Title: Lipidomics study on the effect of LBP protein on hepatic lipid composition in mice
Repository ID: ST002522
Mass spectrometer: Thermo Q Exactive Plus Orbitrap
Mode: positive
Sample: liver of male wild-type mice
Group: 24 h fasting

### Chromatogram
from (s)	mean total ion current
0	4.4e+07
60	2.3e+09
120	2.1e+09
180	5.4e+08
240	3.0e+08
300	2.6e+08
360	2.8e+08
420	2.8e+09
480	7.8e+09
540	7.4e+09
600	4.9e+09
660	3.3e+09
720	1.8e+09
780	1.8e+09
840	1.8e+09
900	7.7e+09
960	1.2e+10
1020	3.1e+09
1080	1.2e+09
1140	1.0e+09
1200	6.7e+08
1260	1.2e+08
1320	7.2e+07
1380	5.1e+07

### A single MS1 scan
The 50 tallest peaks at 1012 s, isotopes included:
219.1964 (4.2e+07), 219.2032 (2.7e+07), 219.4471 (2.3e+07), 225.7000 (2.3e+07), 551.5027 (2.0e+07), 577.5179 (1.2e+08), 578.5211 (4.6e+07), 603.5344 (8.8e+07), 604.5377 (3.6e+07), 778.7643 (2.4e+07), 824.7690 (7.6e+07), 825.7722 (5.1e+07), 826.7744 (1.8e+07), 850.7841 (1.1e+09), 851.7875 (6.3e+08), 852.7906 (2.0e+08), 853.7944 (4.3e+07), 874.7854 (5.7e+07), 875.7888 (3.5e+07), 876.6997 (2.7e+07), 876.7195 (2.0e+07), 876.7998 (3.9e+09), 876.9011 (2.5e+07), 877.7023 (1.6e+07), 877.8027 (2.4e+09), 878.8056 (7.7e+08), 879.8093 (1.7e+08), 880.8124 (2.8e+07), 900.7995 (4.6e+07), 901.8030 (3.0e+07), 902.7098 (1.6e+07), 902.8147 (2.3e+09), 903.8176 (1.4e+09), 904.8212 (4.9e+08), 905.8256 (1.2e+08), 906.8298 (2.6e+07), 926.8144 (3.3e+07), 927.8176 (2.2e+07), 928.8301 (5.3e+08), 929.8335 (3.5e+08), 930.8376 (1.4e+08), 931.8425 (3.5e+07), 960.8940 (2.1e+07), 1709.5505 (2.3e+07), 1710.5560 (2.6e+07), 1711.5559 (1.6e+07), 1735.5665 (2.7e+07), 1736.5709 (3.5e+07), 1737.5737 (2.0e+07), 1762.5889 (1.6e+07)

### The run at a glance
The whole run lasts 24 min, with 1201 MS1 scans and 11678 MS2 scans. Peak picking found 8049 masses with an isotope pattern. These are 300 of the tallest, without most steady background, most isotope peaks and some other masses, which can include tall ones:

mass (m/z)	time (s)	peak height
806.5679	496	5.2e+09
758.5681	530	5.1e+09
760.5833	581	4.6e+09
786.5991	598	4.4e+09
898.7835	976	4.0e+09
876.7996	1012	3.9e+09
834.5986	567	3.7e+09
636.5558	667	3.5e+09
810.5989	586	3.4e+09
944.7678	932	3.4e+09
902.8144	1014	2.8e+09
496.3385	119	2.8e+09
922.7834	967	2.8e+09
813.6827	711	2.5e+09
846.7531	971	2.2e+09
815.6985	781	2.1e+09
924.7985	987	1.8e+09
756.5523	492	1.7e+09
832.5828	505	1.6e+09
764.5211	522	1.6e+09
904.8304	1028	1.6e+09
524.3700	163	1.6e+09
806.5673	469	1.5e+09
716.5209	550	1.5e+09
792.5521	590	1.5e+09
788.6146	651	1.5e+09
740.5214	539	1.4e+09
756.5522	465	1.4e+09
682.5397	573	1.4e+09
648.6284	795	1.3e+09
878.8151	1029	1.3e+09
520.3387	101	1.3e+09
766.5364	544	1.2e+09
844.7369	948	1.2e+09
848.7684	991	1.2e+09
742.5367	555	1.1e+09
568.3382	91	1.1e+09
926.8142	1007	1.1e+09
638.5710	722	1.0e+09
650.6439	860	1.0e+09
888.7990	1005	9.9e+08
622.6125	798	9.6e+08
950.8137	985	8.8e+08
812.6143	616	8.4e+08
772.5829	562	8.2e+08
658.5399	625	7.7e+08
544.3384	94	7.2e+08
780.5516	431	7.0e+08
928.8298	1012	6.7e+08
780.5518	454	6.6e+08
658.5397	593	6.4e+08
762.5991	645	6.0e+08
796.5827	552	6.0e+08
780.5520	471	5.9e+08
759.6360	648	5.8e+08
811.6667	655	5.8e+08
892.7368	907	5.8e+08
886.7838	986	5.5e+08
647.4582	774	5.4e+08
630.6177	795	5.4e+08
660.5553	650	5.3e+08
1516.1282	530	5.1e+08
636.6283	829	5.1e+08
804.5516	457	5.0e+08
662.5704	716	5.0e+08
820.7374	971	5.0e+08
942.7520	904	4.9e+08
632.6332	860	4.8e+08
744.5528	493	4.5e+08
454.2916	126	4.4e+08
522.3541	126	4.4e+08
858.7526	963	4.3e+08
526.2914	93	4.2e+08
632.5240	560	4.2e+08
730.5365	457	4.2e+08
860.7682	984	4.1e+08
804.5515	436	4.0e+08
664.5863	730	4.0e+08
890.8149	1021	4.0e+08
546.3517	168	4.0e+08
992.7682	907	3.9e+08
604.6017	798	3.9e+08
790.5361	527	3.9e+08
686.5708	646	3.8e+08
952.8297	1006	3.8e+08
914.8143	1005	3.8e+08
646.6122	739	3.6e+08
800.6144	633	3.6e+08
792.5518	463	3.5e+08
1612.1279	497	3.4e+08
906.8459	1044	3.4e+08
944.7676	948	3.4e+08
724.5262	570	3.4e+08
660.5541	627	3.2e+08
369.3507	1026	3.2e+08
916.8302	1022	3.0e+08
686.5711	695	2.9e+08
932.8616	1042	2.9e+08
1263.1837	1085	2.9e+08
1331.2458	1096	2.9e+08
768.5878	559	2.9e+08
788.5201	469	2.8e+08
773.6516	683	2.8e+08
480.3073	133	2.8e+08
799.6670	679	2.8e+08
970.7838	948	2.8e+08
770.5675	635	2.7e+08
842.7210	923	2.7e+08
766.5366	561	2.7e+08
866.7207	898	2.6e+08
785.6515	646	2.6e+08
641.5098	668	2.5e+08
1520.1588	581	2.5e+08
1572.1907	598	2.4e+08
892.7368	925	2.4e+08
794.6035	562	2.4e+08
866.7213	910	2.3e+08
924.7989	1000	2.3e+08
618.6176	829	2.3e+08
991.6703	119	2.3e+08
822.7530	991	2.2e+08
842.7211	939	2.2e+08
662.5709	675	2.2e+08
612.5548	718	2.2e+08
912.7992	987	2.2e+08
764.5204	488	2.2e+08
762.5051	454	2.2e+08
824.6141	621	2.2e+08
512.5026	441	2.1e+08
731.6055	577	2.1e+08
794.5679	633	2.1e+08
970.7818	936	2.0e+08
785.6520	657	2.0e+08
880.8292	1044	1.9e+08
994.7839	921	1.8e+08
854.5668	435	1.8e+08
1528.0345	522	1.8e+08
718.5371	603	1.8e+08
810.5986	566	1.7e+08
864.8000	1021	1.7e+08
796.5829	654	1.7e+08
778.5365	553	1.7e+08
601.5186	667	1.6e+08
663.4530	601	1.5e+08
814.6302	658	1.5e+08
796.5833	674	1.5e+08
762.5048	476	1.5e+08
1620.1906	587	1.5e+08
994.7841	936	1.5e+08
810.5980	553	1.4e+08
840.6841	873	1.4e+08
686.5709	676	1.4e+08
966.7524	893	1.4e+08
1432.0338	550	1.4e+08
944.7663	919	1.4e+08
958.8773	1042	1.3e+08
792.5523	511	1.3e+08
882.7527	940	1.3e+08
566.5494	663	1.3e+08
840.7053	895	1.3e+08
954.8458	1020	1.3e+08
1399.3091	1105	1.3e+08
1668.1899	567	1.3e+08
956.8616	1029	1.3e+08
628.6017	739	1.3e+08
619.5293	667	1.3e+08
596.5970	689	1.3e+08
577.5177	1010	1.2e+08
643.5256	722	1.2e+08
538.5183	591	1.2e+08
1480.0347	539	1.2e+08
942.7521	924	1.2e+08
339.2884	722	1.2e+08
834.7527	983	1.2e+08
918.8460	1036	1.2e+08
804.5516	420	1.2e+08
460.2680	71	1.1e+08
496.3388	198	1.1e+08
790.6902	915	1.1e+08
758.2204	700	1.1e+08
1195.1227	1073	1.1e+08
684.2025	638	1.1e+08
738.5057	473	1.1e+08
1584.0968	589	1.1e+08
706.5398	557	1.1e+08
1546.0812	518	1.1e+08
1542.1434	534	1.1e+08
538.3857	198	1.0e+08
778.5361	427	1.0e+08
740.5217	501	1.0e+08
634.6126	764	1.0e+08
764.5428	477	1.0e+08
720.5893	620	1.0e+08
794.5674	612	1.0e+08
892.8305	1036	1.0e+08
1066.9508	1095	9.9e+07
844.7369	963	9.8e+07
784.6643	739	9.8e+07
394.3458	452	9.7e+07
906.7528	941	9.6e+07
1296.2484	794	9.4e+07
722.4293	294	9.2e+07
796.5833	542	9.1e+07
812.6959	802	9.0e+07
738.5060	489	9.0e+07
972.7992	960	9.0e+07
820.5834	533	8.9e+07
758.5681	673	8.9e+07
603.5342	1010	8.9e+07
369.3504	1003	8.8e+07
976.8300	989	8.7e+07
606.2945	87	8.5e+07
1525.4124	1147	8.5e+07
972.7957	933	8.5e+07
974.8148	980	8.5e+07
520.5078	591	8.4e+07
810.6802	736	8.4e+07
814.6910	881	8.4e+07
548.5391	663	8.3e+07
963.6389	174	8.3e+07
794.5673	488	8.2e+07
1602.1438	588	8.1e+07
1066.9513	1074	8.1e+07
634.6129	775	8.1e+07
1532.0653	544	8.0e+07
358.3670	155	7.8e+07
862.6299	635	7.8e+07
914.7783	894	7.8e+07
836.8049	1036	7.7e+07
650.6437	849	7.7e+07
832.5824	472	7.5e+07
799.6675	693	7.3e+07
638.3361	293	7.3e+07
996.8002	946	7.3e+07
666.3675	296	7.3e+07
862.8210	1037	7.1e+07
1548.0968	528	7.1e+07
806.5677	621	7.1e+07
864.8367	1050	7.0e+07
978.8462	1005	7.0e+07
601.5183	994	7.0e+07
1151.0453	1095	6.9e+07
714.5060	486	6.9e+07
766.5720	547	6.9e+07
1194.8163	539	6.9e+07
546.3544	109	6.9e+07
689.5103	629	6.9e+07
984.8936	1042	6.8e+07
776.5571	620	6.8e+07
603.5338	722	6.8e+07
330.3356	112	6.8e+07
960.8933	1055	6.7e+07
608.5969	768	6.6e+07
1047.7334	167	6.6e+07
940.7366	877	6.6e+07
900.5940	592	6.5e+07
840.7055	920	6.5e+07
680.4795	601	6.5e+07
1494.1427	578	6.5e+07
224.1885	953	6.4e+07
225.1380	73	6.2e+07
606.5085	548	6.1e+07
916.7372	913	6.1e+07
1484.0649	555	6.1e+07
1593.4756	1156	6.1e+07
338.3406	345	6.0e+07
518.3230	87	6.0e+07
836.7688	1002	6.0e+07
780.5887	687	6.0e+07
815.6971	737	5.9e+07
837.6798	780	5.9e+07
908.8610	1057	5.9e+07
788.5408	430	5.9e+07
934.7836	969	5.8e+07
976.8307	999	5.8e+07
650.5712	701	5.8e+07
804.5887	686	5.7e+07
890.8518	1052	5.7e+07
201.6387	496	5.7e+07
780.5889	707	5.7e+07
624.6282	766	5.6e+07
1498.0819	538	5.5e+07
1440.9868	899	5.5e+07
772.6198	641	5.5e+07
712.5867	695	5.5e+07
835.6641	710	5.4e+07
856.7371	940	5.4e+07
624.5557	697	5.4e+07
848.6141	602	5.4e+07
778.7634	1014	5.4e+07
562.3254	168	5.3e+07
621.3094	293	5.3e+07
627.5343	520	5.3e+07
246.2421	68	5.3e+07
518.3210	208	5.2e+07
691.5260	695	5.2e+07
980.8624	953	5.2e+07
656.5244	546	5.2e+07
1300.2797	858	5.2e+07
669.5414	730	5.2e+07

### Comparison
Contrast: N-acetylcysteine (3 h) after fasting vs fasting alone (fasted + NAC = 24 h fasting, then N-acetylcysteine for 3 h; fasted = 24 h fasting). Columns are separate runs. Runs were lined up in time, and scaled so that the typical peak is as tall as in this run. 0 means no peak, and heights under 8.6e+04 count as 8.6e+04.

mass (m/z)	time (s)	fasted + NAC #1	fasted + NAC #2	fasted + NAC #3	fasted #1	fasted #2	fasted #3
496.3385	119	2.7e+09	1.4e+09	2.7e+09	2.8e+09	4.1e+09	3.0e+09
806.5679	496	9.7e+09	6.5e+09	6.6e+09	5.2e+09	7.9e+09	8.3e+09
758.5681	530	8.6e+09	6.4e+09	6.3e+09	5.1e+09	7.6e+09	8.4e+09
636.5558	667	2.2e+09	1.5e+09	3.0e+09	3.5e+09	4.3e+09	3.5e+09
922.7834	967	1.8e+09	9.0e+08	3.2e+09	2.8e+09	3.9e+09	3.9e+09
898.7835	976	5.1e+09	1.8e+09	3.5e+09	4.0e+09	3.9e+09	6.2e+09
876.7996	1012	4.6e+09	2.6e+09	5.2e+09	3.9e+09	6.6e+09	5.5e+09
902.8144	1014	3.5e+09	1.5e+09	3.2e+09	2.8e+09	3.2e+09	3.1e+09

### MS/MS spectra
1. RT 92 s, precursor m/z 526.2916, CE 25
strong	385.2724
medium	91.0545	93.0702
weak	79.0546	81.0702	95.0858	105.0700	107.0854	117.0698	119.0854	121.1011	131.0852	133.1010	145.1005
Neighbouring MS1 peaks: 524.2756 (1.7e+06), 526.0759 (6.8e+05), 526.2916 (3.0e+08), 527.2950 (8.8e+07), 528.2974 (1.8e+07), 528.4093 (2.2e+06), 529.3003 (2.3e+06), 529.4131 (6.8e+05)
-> LPE 22:6, C27H44NO7P, [M+H]+; lysophosphatidylethanolamine by its class-specific fragments. The chain is known only by its carbons and double bonds.
Peak assignments: 79.0546 C6H7+; 81.0702 C6H9+; 91.0545 C7H7+; 93.0702 C7H9+; 95.0858 C7H11+; 107.0854 C8H11+; 119.0854 C9H11+; 131.0852 C10H11+

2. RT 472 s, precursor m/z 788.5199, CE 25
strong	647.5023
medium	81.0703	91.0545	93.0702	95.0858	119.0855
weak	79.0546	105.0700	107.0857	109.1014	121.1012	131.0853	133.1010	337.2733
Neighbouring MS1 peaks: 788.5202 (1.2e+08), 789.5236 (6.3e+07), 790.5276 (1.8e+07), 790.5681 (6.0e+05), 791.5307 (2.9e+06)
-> PE 40:8, C45H74NO8P, [M+H]+; phosphatidylethanolamine by its class-specific fragments. Sum composition; the individual chains are not resolved.
Peak assignments: 79.0546 C6H7+; 81.0703 C6H9+; 91.0545 C7H7+; 93.0702 C7H9+; 95.0858 C7H11+; 105.0700 C8H9+; 119.0855 C9H11+

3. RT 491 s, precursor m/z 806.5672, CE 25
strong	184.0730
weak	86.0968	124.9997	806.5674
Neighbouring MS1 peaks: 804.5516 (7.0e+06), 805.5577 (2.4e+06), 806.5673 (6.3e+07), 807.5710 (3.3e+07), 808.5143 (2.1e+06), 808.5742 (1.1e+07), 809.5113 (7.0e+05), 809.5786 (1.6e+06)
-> [M+H]+ of PC 38:6, C46H80NO8P. Estimated probability 0.97.
Peak assignments: 86.0968 C5H12N+; 184.0730 C5H15NO4P+; 806.5674 C46H81NO8P+ precursor

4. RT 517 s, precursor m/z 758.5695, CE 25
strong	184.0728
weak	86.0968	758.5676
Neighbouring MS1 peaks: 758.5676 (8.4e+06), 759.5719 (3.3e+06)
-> [M+H]+ of PC 34:2, C42H80NO8P. Estimated probability 0.99.
Peak assignments: 184.0728 C5H15NO4P+; 758.5676 C42H81NO8P+ precursor

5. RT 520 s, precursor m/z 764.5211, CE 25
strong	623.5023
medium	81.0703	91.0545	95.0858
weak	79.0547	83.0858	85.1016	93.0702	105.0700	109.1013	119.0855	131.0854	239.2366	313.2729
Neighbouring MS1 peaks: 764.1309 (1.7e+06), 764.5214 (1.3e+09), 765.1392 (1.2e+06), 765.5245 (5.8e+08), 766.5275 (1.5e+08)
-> Fragments are those of a phosphatidylethanolamine. Mass fits PE 38:6, C43H74NO8P, as [M+H]+. Only the total of carbons and double bonds is known.
Peak assignments: 81.0703 C6H9+; 91.0545 C7H7+; 95.0858 C7H11+; 131.0854 C10H11+; 313.2729 C19H37O3+

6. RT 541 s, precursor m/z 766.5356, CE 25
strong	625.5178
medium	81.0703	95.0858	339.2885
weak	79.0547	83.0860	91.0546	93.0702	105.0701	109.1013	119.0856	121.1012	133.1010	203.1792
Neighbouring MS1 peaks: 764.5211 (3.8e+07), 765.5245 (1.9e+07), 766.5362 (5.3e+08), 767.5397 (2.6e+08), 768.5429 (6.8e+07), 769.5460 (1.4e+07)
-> PE 38:5, C43H76NO8P, [M+H]+; phosphatidylethanolamine by its class-specific fragments. Only the total of carbons and double bonds is known.
Peak assignments: 81.0703 C6H9+; 91.0546 C7H7+; 95.0858 C7H11+; 109.1013 C8H13+; 119.0856 C9H11+; 339.2885 C21H39O3+

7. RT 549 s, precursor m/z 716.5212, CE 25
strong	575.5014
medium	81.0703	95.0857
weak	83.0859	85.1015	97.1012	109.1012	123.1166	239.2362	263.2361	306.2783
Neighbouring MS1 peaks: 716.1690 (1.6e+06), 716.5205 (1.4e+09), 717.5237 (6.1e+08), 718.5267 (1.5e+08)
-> Level 3: PE 34:2 | C39H74NO8P | [M+H]+.
Peak assignments: 81.0703 C6H9+; 95.0857 C7H11+; 109.1012 C8H13+

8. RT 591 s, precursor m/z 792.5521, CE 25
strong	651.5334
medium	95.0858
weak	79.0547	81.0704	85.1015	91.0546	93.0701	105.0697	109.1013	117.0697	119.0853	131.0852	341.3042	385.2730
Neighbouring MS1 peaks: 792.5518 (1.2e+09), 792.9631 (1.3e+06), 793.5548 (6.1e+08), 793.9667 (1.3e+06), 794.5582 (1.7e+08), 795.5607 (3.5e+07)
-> Lipid: PE 40:6 (C45H78NO8P, [M+H]+).
Peak assignments: 81.0704 C6H9+; 95.0858 C7H11+; 341.3042 C21H41O3+

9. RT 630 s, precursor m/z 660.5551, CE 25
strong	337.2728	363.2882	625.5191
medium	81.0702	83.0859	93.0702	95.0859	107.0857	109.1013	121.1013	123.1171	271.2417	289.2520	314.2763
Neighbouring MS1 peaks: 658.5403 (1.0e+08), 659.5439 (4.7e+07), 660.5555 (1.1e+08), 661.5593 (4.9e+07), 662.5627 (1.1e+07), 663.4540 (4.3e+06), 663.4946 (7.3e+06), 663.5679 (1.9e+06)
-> Lipid: DG 18:2_20:3 (C41H70O5, [M+NH4]+).
Peak assignments: 81.0702 C6H9+; 83.0859 C6H11+; 93.0702 C7H9+; 95.0859 C7H11+; 107.0857 C8H11+; 109.1013 C8H13+; 121.1013 C9H13+; 123.1171 C9H15+; 271.2417 C20H31+; 289.2520 C20H33O+; 337.2728 C21H37O3+; 625.5191 C41H69O4+ (H2O + NH3 lost)

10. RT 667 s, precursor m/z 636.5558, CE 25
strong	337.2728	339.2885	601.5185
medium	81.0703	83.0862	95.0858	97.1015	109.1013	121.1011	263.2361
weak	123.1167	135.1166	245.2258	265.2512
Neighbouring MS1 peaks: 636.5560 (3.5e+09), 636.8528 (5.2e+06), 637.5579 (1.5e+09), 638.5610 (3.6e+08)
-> Level 3: DG 18:1_18:2 | C39H70O5 | [M+NH4]+.
Peak assignments: 81.0703 C6H9+; 83.0862 C6H11+; 95.0858 C7H11+; 97.1015 C7H13+; 109.1013 C8H13+; 121.1011 C9H13+; 135.1166 C10H15+; 245.2258 C18H29+; 337.2728 C21H37O3+; 339.2885 C21H39O3+; 601.5185 C39H69O4+ (H2O + NH3 lost)

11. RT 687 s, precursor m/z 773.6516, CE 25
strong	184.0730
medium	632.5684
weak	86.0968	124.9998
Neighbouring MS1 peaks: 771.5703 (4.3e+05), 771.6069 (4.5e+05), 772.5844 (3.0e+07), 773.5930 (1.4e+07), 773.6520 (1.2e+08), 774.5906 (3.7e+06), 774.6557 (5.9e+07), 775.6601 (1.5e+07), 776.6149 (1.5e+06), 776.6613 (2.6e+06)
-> [M+H]+ of SM 39:1;O2, C44H89N2O6P. Estimated probability 0.97.
Peak assignments: 86.0968 C5H12N+; 184.0730 C5H15NO4P+

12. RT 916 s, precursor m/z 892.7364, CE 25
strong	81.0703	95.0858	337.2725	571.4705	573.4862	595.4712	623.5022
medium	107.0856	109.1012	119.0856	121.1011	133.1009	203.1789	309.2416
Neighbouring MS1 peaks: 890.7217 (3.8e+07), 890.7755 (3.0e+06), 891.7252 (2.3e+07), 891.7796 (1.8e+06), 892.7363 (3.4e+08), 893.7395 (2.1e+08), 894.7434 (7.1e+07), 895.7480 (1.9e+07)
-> Level 3: TG 54:8 | C57H94O6 | [M+NH4]+. Sum composition; the individual chains are not resolved.
Peak assignments: 81.0703 C6H9+; 95.0858 C7H11+; 107.0856 C8H11+; 109.1012 C8H13+; 119.0856 C9H11+; 121.1011 C9H13+; 133.1009 C10H13+; 203.1789 C15H23+; 309.2416 C19H33O3+; 571.4705 C37H63O4+; 573.4862 C37H65O4+; 595.4712 C39H63O4+; 623.5022 C41H67O4+

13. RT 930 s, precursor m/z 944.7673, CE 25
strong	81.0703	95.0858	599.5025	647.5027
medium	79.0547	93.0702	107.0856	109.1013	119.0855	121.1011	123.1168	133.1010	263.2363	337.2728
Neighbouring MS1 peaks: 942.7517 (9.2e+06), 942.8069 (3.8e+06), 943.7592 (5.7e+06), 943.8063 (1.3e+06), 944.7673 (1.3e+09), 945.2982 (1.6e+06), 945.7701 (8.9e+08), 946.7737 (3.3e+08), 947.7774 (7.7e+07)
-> [M+NH4]+ of TG 58:10, C61H98O6 (rule-based lipid annotation). Only the total of carbons and double bonds is known.
Peak assignments: 79.0547 C6H7+; 81.0703 C6H9+; 93.0702 C7H9+; 95.0858 C7H11+; 107.0856 C8H11+; 109.1013 C8H13+; 119.0855 C9H11+; 121.1011 C9H13+; 123.1168 C9H15+; 133.1010 C10H13+; 263.2363 C18H31O+; 337.2728 C21H37O3+; 599.5025 C39H67O4+; 647.5027 C43H67O4+

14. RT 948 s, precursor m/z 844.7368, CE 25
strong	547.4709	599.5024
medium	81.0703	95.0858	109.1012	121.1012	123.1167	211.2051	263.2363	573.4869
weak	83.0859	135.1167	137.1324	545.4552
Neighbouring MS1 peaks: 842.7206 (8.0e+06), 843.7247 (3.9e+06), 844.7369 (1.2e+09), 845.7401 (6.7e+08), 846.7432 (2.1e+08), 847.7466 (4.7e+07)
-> Lipid: TG 50:4 (C53H94O6, [M+NH4]+).
Peak assignments: 81.0703 C6H9+; 83.0859 C6H11+; 95.0858 C7H11+; 109.1012 C8H13+; 121.1012 C9H13+; 123.1167 C9H15+; 135.1167 C10H15+; 137.1324 C10H17+; 211.2051 C14H27O+; 263.2363 C18H31O+; 545.4552 C35H61O4+; 547.4709 C35H63O4+; 573.4869 C37H65O4+; 599.5024 C39H67O4+

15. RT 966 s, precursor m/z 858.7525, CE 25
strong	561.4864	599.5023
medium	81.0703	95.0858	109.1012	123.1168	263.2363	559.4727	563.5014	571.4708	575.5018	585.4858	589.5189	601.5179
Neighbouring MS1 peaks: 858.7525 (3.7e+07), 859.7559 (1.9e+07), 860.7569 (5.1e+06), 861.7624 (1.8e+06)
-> triacylglycerol; TG 51:4; C54H96O6; [M+NH4]+. Only the total of carbons and double bonds is known.
Peak assignments: 81.0703 C6H9+; 95.0858 C7H11+; 109.1012 C8H13+; 123.1168 C9H15+; 263.2363 C18H31O+; 559.4727 C36H63O4+; 561.4864 C36H65O4+; 571.4708 C37H63O4+; 575.5018 C37H67O4+; 589.5189 C38H69O4+; 599.5023 C39H67O4+; 601.5179 C39H69O4+

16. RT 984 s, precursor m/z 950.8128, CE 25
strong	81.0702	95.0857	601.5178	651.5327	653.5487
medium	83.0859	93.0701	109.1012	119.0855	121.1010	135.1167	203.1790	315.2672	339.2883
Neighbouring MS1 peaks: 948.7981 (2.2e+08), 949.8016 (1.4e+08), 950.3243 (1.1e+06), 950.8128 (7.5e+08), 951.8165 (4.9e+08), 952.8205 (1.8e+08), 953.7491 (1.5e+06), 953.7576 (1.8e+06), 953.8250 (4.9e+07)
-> Level 3: TG 58:7 | C61H104O6 | [M+NH4]+. Sum composition; the individual chains are not resolved.
Peak assignments: 81.0702 C6H9+; 83.0859 C6H11+; 93.0701 C7H9+; 95.0857 C7H11+; 109.1012 C8H13+; 119.0855 C9H11+; 121.1010 C9H13+; 135.1167 C10H15+; 203.1790 C15H23+; 601.5178 C39H69O4+; 653.5487 C43H73O4+

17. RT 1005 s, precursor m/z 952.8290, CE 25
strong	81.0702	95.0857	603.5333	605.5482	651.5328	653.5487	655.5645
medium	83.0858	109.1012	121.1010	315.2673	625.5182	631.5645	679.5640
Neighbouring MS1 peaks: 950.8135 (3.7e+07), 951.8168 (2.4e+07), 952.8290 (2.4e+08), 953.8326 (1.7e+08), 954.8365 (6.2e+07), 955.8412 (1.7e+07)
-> Lipid: TG 58:6 (C61H106O6, [M+NH4]+).
Peak assignments: 81.0702 C6H9+; 83.0858 C6H11+; 95.0857 C7H11+; 109.1012 C8H13+; 121.1010 C9H13+; 603.5333 C39H71O4+; 625.5182 C41H69O4+; 631.5645 C41H75O4+; 651.5328 C43H71O4+; 653.5487 C43H73O4+; 655.5645 C43H75O4+

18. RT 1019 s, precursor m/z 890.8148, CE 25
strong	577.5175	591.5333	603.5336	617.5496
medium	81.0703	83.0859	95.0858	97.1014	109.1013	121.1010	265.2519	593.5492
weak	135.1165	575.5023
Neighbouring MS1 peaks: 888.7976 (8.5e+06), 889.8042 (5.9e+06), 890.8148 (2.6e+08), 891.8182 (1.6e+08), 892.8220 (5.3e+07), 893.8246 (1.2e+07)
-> [M+NH4]+ of TG 53:2, C56H104O6 (rule-based lipid annotation). Sum composition; the individual chains are not resolved.
Peak assignments: 81.0703 C6H9+; 83.0859 C6H11+; 95.0858 C7H11+; 97.1014 C7H13+; 109.1013 C8H13+; 121.1010 C9H13+; 135.1165 C10H15+; 265.2519 C18H33O+; 575.5023 C37H67O4+; 577.5175 C37H69O4+; 591.5333 C38H71O4+; 593.5492 C38H73O4+; 603.5336 C39H71O4+; 617.5496 C40H73O4+

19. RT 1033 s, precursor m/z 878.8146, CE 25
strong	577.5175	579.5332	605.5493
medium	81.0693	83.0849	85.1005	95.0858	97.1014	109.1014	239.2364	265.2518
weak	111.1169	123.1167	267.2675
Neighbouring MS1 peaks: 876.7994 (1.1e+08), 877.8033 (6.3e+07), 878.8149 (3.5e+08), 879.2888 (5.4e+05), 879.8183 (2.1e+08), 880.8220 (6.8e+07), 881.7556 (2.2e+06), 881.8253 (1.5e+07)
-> Lipid: TG 52:1 (C55H104O6, [M+NH4]+).
Peak assignments: 81.0693 C6H9+; 83.0849 C6H11+; 85.1005 C6H13+; 95.0858 C7H11+; 97.1014 C7H13+; 109.1014 C8H13+; 123.1167 C9H15+; 239.2364 C16H31O+; 577.5175 C37H69O4+; 579.5332 C37H71O4+; 605.5493 C39H73O4+

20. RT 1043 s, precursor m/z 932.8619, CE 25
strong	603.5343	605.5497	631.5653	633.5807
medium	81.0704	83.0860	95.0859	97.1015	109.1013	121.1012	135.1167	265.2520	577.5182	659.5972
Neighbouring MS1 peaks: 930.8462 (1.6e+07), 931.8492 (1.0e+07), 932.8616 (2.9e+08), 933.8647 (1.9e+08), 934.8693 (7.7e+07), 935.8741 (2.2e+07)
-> [M+NH4]+ of TG 56:2, C59H110O6 (rule-based lipid annotation).
Peak assignments: 81.0704 C6H9+; 83.0860 C6H11+; 95.0859 C7H11+; 97.1015 C7H13+; 109.1013 C8H13+; 121.1012 C9H13+; 135.1167 C10H15+; 265.2520 C18H33O+; 577.5182 C37H69O4+; 603.5343 C39H71O4+; 605.5497 C39H73O4+; 631.5653 C41H75O4+; 633.5807 C41H77O4+; 659.5972 C43H79O4+

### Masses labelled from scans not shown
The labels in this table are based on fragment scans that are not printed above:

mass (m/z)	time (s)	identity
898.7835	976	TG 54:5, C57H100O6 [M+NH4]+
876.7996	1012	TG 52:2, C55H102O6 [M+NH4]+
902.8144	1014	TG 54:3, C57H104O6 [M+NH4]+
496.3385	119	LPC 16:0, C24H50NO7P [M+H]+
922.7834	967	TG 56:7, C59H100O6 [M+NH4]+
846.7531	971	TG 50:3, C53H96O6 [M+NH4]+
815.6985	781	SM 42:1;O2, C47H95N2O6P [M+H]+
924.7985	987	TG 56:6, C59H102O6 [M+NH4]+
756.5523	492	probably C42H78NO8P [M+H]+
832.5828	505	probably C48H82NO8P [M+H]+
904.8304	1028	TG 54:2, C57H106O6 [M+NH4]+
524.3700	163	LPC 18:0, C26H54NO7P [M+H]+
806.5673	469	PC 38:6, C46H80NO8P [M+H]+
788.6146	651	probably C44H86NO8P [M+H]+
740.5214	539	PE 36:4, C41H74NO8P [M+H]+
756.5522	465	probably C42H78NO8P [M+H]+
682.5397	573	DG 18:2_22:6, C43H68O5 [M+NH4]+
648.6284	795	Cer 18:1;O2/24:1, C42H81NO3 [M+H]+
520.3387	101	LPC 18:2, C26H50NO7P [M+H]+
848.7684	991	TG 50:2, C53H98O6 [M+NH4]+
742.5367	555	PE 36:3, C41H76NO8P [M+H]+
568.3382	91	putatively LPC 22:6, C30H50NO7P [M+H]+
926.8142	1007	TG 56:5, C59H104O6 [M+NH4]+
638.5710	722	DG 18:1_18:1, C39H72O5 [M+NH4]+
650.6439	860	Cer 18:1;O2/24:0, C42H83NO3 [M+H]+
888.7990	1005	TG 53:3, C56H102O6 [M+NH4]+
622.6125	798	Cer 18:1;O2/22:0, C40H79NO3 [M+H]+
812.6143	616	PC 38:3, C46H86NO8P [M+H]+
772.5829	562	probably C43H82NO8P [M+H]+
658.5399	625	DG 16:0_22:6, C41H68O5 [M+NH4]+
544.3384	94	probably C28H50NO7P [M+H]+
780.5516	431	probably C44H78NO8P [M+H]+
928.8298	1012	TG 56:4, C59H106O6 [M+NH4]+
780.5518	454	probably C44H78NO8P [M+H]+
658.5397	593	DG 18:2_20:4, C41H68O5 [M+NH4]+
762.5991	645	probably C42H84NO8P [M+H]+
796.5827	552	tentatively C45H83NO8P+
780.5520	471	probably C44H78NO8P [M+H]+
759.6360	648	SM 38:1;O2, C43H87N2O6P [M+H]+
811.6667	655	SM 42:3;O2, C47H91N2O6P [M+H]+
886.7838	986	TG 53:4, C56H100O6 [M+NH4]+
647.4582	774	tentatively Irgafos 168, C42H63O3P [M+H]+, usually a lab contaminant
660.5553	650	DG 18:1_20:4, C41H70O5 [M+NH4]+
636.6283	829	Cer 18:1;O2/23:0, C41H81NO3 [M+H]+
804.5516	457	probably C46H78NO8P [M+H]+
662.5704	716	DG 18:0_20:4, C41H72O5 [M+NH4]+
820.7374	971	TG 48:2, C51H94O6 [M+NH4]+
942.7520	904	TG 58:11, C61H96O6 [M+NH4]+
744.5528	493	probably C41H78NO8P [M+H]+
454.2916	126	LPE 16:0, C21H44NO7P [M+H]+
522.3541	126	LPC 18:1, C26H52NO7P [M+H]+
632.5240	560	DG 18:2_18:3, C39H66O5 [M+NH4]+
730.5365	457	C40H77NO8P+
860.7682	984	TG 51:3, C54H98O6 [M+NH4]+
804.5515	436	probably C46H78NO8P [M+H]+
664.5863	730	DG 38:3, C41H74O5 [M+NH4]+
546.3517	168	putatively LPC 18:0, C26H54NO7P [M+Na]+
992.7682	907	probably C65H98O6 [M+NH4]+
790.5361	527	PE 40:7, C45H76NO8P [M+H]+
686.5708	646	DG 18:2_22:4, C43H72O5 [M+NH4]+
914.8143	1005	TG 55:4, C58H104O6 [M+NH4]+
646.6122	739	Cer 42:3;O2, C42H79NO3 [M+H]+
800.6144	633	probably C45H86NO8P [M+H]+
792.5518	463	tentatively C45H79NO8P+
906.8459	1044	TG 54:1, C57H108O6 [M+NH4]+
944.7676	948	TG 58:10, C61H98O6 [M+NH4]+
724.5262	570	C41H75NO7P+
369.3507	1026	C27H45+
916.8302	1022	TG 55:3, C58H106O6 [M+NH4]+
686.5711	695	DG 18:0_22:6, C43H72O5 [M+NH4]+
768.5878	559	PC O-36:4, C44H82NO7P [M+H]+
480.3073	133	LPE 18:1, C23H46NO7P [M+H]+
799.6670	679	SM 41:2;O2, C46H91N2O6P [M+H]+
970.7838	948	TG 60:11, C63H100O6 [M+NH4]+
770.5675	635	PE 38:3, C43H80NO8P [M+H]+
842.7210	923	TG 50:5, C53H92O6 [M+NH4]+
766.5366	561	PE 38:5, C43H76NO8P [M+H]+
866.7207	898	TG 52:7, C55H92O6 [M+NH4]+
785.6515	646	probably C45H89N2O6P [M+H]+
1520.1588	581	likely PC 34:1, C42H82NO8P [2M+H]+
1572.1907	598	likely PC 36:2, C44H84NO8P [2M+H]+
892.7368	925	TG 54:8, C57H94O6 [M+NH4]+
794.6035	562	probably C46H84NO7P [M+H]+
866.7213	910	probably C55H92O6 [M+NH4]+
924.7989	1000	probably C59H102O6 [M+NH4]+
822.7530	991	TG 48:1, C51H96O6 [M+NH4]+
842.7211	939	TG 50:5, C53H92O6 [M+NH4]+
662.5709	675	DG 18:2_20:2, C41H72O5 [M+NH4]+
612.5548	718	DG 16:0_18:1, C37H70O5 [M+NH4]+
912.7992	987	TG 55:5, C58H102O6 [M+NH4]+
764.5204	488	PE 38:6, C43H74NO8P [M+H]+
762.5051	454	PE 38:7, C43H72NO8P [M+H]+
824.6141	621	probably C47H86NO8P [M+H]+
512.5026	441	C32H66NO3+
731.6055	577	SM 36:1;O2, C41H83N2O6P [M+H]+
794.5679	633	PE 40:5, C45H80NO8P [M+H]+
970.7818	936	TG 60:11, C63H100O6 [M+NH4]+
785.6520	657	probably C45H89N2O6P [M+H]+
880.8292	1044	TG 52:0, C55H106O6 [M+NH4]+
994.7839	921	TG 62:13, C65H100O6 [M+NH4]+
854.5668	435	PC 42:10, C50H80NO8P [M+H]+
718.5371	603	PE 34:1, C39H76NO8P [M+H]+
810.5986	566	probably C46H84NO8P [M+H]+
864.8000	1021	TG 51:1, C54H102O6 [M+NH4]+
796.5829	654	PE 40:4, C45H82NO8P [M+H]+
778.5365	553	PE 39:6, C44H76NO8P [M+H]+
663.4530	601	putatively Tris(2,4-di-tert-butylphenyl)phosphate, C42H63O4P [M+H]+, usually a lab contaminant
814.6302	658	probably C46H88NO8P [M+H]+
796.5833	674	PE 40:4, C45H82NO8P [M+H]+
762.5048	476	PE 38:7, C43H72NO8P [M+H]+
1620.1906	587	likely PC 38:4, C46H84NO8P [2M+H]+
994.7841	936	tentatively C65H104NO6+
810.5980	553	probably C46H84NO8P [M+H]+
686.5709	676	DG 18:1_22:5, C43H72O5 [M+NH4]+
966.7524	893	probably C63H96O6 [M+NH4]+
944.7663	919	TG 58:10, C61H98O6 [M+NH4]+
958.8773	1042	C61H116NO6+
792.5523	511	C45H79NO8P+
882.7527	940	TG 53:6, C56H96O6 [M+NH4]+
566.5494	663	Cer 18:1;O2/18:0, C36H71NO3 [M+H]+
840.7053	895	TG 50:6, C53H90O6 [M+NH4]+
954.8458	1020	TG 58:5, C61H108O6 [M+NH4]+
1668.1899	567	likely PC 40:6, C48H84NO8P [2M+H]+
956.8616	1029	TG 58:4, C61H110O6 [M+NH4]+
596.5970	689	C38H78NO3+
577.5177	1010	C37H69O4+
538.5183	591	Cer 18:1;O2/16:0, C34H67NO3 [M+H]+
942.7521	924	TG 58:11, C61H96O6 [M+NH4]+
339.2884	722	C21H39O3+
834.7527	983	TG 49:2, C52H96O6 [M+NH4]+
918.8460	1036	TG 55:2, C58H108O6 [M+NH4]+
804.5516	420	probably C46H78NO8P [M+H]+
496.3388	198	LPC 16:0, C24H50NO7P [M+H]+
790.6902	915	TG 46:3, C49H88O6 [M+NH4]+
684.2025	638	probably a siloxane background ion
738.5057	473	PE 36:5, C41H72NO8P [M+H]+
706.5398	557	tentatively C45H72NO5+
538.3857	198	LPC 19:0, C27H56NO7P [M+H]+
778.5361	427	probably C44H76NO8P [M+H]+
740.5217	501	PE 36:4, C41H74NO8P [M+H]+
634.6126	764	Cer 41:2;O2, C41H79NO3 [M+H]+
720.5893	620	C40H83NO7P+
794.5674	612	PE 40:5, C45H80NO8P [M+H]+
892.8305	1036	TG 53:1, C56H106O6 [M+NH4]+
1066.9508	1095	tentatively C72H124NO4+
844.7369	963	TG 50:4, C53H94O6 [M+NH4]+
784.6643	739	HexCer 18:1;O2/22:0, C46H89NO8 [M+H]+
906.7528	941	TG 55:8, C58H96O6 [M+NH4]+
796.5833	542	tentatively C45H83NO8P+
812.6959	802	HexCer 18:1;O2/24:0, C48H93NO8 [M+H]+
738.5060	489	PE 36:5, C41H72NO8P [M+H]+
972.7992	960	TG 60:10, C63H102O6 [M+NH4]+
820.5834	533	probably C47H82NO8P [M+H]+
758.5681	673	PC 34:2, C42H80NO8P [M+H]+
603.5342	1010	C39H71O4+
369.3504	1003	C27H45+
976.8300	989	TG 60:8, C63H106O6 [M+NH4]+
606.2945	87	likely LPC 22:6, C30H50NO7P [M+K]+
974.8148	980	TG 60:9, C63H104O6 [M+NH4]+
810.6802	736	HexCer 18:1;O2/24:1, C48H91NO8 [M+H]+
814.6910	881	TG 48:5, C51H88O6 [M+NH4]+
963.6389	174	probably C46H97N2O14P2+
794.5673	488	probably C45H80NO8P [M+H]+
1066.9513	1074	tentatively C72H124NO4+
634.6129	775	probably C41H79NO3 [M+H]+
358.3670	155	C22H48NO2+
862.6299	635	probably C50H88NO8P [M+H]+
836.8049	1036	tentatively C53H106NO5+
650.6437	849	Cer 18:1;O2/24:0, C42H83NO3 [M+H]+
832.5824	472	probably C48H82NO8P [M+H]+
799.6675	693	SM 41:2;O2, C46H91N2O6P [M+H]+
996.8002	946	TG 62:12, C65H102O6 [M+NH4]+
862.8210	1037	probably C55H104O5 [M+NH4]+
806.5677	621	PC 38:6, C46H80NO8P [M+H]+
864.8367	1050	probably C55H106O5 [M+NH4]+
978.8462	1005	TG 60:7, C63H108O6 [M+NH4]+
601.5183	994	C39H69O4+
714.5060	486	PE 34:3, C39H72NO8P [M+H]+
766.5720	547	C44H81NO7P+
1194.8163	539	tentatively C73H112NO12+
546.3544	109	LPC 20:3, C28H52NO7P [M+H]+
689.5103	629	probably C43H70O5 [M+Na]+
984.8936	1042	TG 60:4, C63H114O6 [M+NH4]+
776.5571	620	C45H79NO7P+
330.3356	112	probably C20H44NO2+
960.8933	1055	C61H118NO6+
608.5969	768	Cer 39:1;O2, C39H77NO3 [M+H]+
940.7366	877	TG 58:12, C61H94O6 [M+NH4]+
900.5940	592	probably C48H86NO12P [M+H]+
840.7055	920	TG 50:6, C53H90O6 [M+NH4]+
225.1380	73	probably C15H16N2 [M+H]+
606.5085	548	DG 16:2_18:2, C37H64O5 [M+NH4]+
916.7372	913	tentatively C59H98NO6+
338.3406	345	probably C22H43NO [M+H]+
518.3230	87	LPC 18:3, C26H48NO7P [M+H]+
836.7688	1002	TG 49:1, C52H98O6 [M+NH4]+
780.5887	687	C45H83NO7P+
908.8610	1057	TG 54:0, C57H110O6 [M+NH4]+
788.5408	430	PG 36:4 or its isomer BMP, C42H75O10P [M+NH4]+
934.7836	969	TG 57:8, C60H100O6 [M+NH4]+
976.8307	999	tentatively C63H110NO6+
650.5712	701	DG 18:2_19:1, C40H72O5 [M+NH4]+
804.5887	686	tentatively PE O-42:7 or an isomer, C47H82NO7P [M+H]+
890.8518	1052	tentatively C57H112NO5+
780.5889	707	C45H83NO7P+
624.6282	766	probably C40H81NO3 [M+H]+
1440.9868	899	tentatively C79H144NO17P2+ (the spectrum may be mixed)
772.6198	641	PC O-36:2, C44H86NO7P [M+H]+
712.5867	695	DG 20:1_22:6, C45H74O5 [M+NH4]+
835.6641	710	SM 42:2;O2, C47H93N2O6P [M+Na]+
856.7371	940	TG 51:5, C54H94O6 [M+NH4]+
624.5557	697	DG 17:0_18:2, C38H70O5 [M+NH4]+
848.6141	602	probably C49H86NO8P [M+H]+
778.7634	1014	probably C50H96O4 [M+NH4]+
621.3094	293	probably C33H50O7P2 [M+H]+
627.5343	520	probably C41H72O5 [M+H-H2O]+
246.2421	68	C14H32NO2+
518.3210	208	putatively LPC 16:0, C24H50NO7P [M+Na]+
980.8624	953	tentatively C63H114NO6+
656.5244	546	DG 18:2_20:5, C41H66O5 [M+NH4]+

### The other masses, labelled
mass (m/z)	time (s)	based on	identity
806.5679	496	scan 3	PC 38:6, C46H80NO8P [M+H]+
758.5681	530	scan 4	PC 34:2, C42H80NO8P [M+H]+
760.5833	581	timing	probably [M+H]+ of the molecule that gives 1520.1588 (likely PC 34:1)
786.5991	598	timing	probably [M+H]+ of the molecule that gives 1572.1907 (likely PC 36:2)
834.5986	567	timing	probably [M+H]+ of the molecule that gives 1668.1899 (likely PC 40:6)
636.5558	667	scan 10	DG 18:1_18:2, C39H70O5 [M+NH4]+
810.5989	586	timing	probably [M+H]+ of the molecule that gives 1620.1906 (likely PC 38:4)
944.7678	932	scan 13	TG 58:10, C61H98O6 [M+NH4]+
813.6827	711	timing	probably [M+H]+ of the molecule that gives 835.6641 (SM 42:2;O2)
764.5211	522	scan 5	PE 38:6, C43H74NO8P [M+H]+
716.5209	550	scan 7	PE 34:2, C39H74NO8P [M+H]+
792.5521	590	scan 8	PE 40:6, C45H78NO8P [M+H]+
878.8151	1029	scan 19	TG 52:1, C55H104O6 [M+NH4]+
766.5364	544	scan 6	PE 38:5, C43H76NO8P [M+H]+
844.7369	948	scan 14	TG 50:4, C53H94O6 [M+NH4]+
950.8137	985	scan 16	TG 58:7, C61H104O6 [M+NH4]+
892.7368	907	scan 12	TG 54:8, C57H94O6 [M+NH4]+
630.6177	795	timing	probably [M+H-H2O]+ of the molecule that gives 648.6284 (Cer 18:1;O2/24:1)
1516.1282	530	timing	probably [2M+H]+ of the molecule that gives 758.5681 (PC 34:2)
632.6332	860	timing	probably [M+H-H2O]+ of the molecule that gives 650.6439 (Cer 18:1;O2/24:0)
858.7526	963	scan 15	TG 51:4, C54H96O6 [M+NH4]+
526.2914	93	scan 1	LPE 22:6, C27H44NO7P [M+H]+
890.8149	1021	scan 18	TG 53:2, C56H104O6 [M+NH4]+
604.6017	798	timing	probably [M+H-H2O]+ of the molecule that gives 622.6125 (Cer 18:1;O2/22:0)
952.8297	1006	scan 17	TG 58:6, C61H106O6 [M+NH4]+
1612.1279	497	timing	probably [2M+H]+ of the molecule that gives 806.5679 (PC 38:6)
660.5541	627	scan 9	DG 18:2_20:3, C41H70O5 [M+NH4]+
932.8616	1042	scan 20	TG 56:2, C59H110O6 [M+NH4]+
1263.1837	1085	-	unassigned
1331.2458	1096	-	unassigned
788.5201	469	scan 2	PE 40:8, C45H74NO8P [M+H]+
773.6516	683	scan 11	SM 39:1;O2, C44H89N2O6P [M+H]+
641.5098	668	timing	probably [M+Na]+ of the molecule that gives 636.5558 (DG 18:1_18:2)
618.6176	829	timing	probably [M+H-H2O]+ of the molecule that gives 636.6283 (Cer 18:1;O2/23:0)
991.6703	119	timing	probably [2M+H]+ of the molecule that gives 496.3385 (LPC 16:0)
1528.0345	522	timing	probably [2M+H]+ of the molecule that gives 764.5211 (PE 38:6)
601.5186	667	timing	probably [M+H-H2O]+ of the molecule that gives 636.5558 (DG 18:1_18:2)
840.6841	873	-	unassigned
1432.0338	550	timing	probably [2M+H]+ of the molecule that gives 716.5209 (PE 34:2)
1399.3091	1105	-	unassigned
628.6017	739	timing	probably [M+H-H2O]+ of the molecule that gives 646.6122 (Cer 42:3;O2)
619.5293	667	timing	probably [M+H]+ of the molecule that gives 636.5558 (DG 18:1_18:2)
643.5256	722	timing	probably [M+Na]+ of the molecule that gives 638.5710 (DG 18:1_18:1)
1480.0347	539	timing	probably [2M+H]+ of the molecule that gives 740.5214 (PE 36:4)
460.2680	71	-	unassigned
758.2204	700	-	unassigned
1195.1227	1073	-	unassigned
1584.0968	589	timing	probably [2M+H]+ of the molecule that gives 792.5521 (PE 40:6)
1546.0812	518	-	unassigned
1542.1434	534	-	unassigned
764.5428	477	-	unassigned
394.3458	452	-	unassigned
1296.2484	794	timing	probably [2M+H]+ of the molecule that gives 648.6284 (Cer 18:1;O2/24:1)
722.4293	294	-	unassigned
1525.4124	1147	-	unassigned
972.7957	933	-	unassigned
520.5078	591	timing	probably [M+H-H2O]+ of the molecule that gives 538.5183 (Cer 18:1;O2/16:0)
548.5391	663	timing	probably [M+H-H2O]+ of the molecule that gives 566.5494 (Cer 18:1;O2/18:0)
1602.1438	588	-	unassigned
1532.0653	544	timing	probably [2M+H]+ of the molecule that gives 766.5364 (PE 38:5)
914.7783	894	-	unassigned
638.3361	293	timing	probably [M+NH4]+ of the molecule that gives 621.3094 (C33H50O7P2)
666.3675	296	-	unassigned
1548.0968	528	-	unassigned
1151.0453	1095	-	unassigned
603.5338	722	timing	probably [M+H-H2O]+ of the molecule that gives 638.5710 (DG 18:1_18:1)
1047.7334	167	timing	probably [2M+H]+ of the molecule that gives 524.3700 (LPC 18:0)
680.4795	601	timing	probably [M+NH4]+ of the molecule that gives 663.4530 (putatively Tris(2,4-di-tert-butylphenyl)phosphate), usually a lab contaminant
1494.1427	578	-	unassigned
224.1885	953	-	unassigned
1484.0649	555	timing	probably [2M+H]+ of the molecule that gives 742.5367 (PE 36:3)
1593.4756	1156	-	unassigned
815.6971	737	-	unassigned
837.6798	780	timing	probably [M+Na]+ of the molecule that gives 815.6985 (SM 42:1;O2)
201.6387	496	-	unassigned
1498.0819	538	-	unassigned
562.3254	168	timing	probably [M+K]+ of the molecule that gives 546.3517 (putatively LPC 18:0)
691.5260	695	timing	probably [M+Na]+ of the molecule that gives 686.5711 (DG 18:0_22:6)
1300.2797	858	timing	probably [2M+H]+ of the molecule that gives 650.6439 (Cer 18:1;O2/24:0)
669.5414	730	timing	probably [M+Na]+ of the molecule that gives 664.5863 (DG 38:3)

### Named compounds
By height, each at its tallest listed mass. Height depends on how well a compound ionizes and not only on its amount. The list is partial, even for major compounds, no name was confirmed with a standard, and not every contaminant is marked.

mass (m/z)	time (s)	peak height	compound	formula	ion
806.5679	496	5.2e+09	PC 38:6	C46H80NO8P	[M+H]+
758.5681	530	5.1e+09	PC 34:2	C42H80NO8P	[M+H]+
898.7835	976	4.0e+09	TG 54:5	C57H100O6	[M+NH4]+
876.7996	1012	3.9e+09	TG 52:2	C55H102O6	[M+NH4]+
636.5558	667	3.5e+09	DG 18:1_18:2	C39H70O5	[M+NH4]+
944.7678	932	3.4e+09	TG 58:10	C61H98O6	[M+NH4]+
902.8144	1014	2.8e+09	TG 54:3	C57H104O6	[M+NH4]+
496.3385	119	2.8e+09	LPC 16:0	C24H50NO7P	[M+H]+
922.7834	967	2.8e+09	TG 56:7	C59H100O6	[M+NH4]+
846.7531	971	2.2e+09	TG 50:3	C53H96O6	[M+NH4]+
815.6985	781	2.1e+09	SM 42:1;O2	C47H95N2O6P	[M+H]+
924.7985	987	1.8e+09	TG 56:6	C59H102O6	[M+NH4]+
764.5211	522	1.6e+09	PE 38:6	C43H74NO8P	[M+H]+
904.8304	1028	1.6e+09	TG 54:2	C57H106O6	[M+NH4]+
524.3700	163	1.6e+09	LPC 18:0	C26H54NO7P	[M+H]+
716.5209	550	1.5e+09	PE 34:2	C39H74NO8P	[M+H]+
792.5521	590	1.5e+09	PE 40:6	C45H78NO8P	[M+H]+
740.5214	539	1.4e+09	PE 36:4	C41H74NO8P	[M+H]+
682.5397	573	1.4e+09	DG 18:2_22:6	C43H68O5	[M+NH4]+
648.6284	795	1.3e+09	Cer 18:1;O2/24:1	C42H81NO3	[M+H]+
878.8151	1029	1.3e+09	TG 52:1	C55H104O6	[M+NH4]+
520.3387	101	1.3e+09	LPC 18:2	C26H50NO7P	[M+H]+
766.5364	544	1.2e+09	PE 38:5	C43H76NO8P	[M+H]+
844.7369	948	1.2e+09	TG 50:4	C53H94O6	[M+NH4]+
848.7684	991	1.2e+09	TG 50:2	C53H98O6	[M+NH4]+
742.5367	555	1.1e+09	PE 36:3	C41H76NO8P	[M+H]+
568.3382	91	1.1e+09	putatively LPC 22:6	C30H50NO7P	[M+H]+
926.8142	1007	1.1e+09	TG 56:5	C59H104O6	[M+NH4]+
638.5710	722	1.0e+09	DG 18:1_18:1	C39H72O5	[M+NH4]+
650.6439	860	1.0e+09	Cer 18:1;O2/24:0	C42H83NO3	[M+H]+
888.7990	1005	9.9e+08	TG 53:3	C56H102O6	[M+NH4]+
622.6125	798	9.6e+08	Cer 18:1;O2/22:0	C40H79NO3	[M+H]+
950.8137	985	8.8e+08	TG 58:7	C61H104O6	[M+NH4]+
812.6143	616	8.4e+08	PC 38:3	C46H86NO8P	[M+H]+
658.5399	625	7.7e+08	DG 16:0_22:6	C41H68O5	[M+NH4]+
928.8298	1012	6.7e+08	TG 56:4	C59H106O6	[M+NH4]+
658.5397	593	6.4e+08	DG 18:2_20:4	C41H68O5	[M+NH4]+
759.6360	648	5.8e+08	SM 38:1;O2	C43H87N2O6P	[M+H]+
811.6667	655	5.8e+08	SM 42:3;O2	C47H91N2O6P	[M+H]+
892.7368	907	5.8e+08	TG 54:8	C57H94O6	[M+NH4]+
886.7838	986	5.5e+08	TG 53:4	C56H100O6	[M+NH4]+
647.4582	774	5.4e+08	tentatively Irgafos 168, usually a lab contaminant	C42H63O3P	[M+H]+
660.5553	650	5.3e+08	DG 18:1_20:4	C41H70O5	[M+NH4]+
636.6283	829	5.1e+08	Cer 18:1;O2/23:0	C41H81NO3	[M+H]+
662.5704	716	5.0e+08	DG 18:0_20:4	C41H72O5	[M+NH4]+
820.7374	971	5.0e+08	TG 48:2	C51H94O6	[M+NH4]+
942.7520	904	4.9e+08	TG 58:11	C61H96O6	[M+NH4]+
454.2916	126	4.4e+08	LPE 16:0	C21H44NO7P	[M+H]+
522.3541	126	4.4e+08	LPC 18:1	C26H52NO7P	[M+H]+
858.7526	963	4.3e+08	TG 51:4	C54H96O6	[M+NH4]+
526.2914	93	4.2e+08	LPE 22:6	C27H44NO7P	[M+H]+
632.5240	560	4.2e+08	DG 18:2_18:3	C39H66O5	[M+NH4]+
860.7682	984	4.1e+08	TG 51:3	C54H98O6	[M+NH4]+
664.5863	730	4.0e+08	DG 38:3	C41H74O5	[M+NH4]+
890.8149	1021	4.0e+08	TG 53:2	C56H104O6	[M+NH4]+
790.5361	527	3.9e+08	PE 40:7	C45H76NO8P	[M+H]+
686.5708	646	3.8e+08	DG 18:2_22:4	C43H72O5	[M+NH4]+
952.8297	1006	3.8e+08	TG 58:6	C61H106O6	[M+NH4]+
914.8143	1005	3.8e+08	TG 55:4	C58H104O6	[M+NH4]+
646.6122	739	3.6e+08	Cer 42:3;O2	C42H79NO3	[M+H]+
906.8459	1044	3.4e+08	TG 54:1	C57H108O6	[M+NH4]+
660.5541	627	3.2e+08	DG 18:2_20:3	C41H70O5	[M+NH4]+
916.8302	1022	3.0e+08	TG 55:3	C58H106O6	[M+NH4]+
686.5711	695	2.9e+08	DG 18:0_22:6	C43H72O5	[M+NH4]+
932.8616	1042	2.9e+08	TG 56:2	C59H110O6	[M+NH4]+
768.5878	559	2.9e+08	PC O-36:4	C44H82NO7P	[M+H]+
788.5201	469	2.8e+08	PE 40:8	C45H74NO8P	[M+H]+
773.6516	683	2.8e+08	SM 39:1;O2	C44H89N2O6P	[M+H]+

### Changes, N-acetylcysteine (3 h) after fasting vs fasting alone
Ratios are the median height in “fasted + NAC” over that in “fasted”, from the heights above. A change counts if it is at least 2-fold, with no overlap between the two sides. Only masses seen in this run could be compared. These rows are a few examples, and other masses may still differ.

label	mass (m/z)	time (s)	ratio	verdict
TG 54:3, C57H104O6 [M+NH4]+	902.8144	1014	1	no clear difference
LPC 16:0, C24H50NO7P [M+H]+	496.3385	119	0.9	no clear difference
TG 54:5, C57H100O6 [M+NH4]+	898.7835	976	0.88	no clear difference
PC 34:2, C42H80NO8P [M+H]+	758.5681	530	0.84	no clear difference
TG 52:2, C55H102O6 [M+NH4]+	876.7996	1012	0.84	no clear difference
PC 38:6, C46H80NO8P [M+H]+	806.5679	496	0.84	no clear difference
DG 18:1_18:2, C39H70O5 [M+NH4]+	636.5558	667	0.63	no clear difference
TG 56:7, C59H100O6 [M+NH4]+	922.7834	967	0.46	no clear difference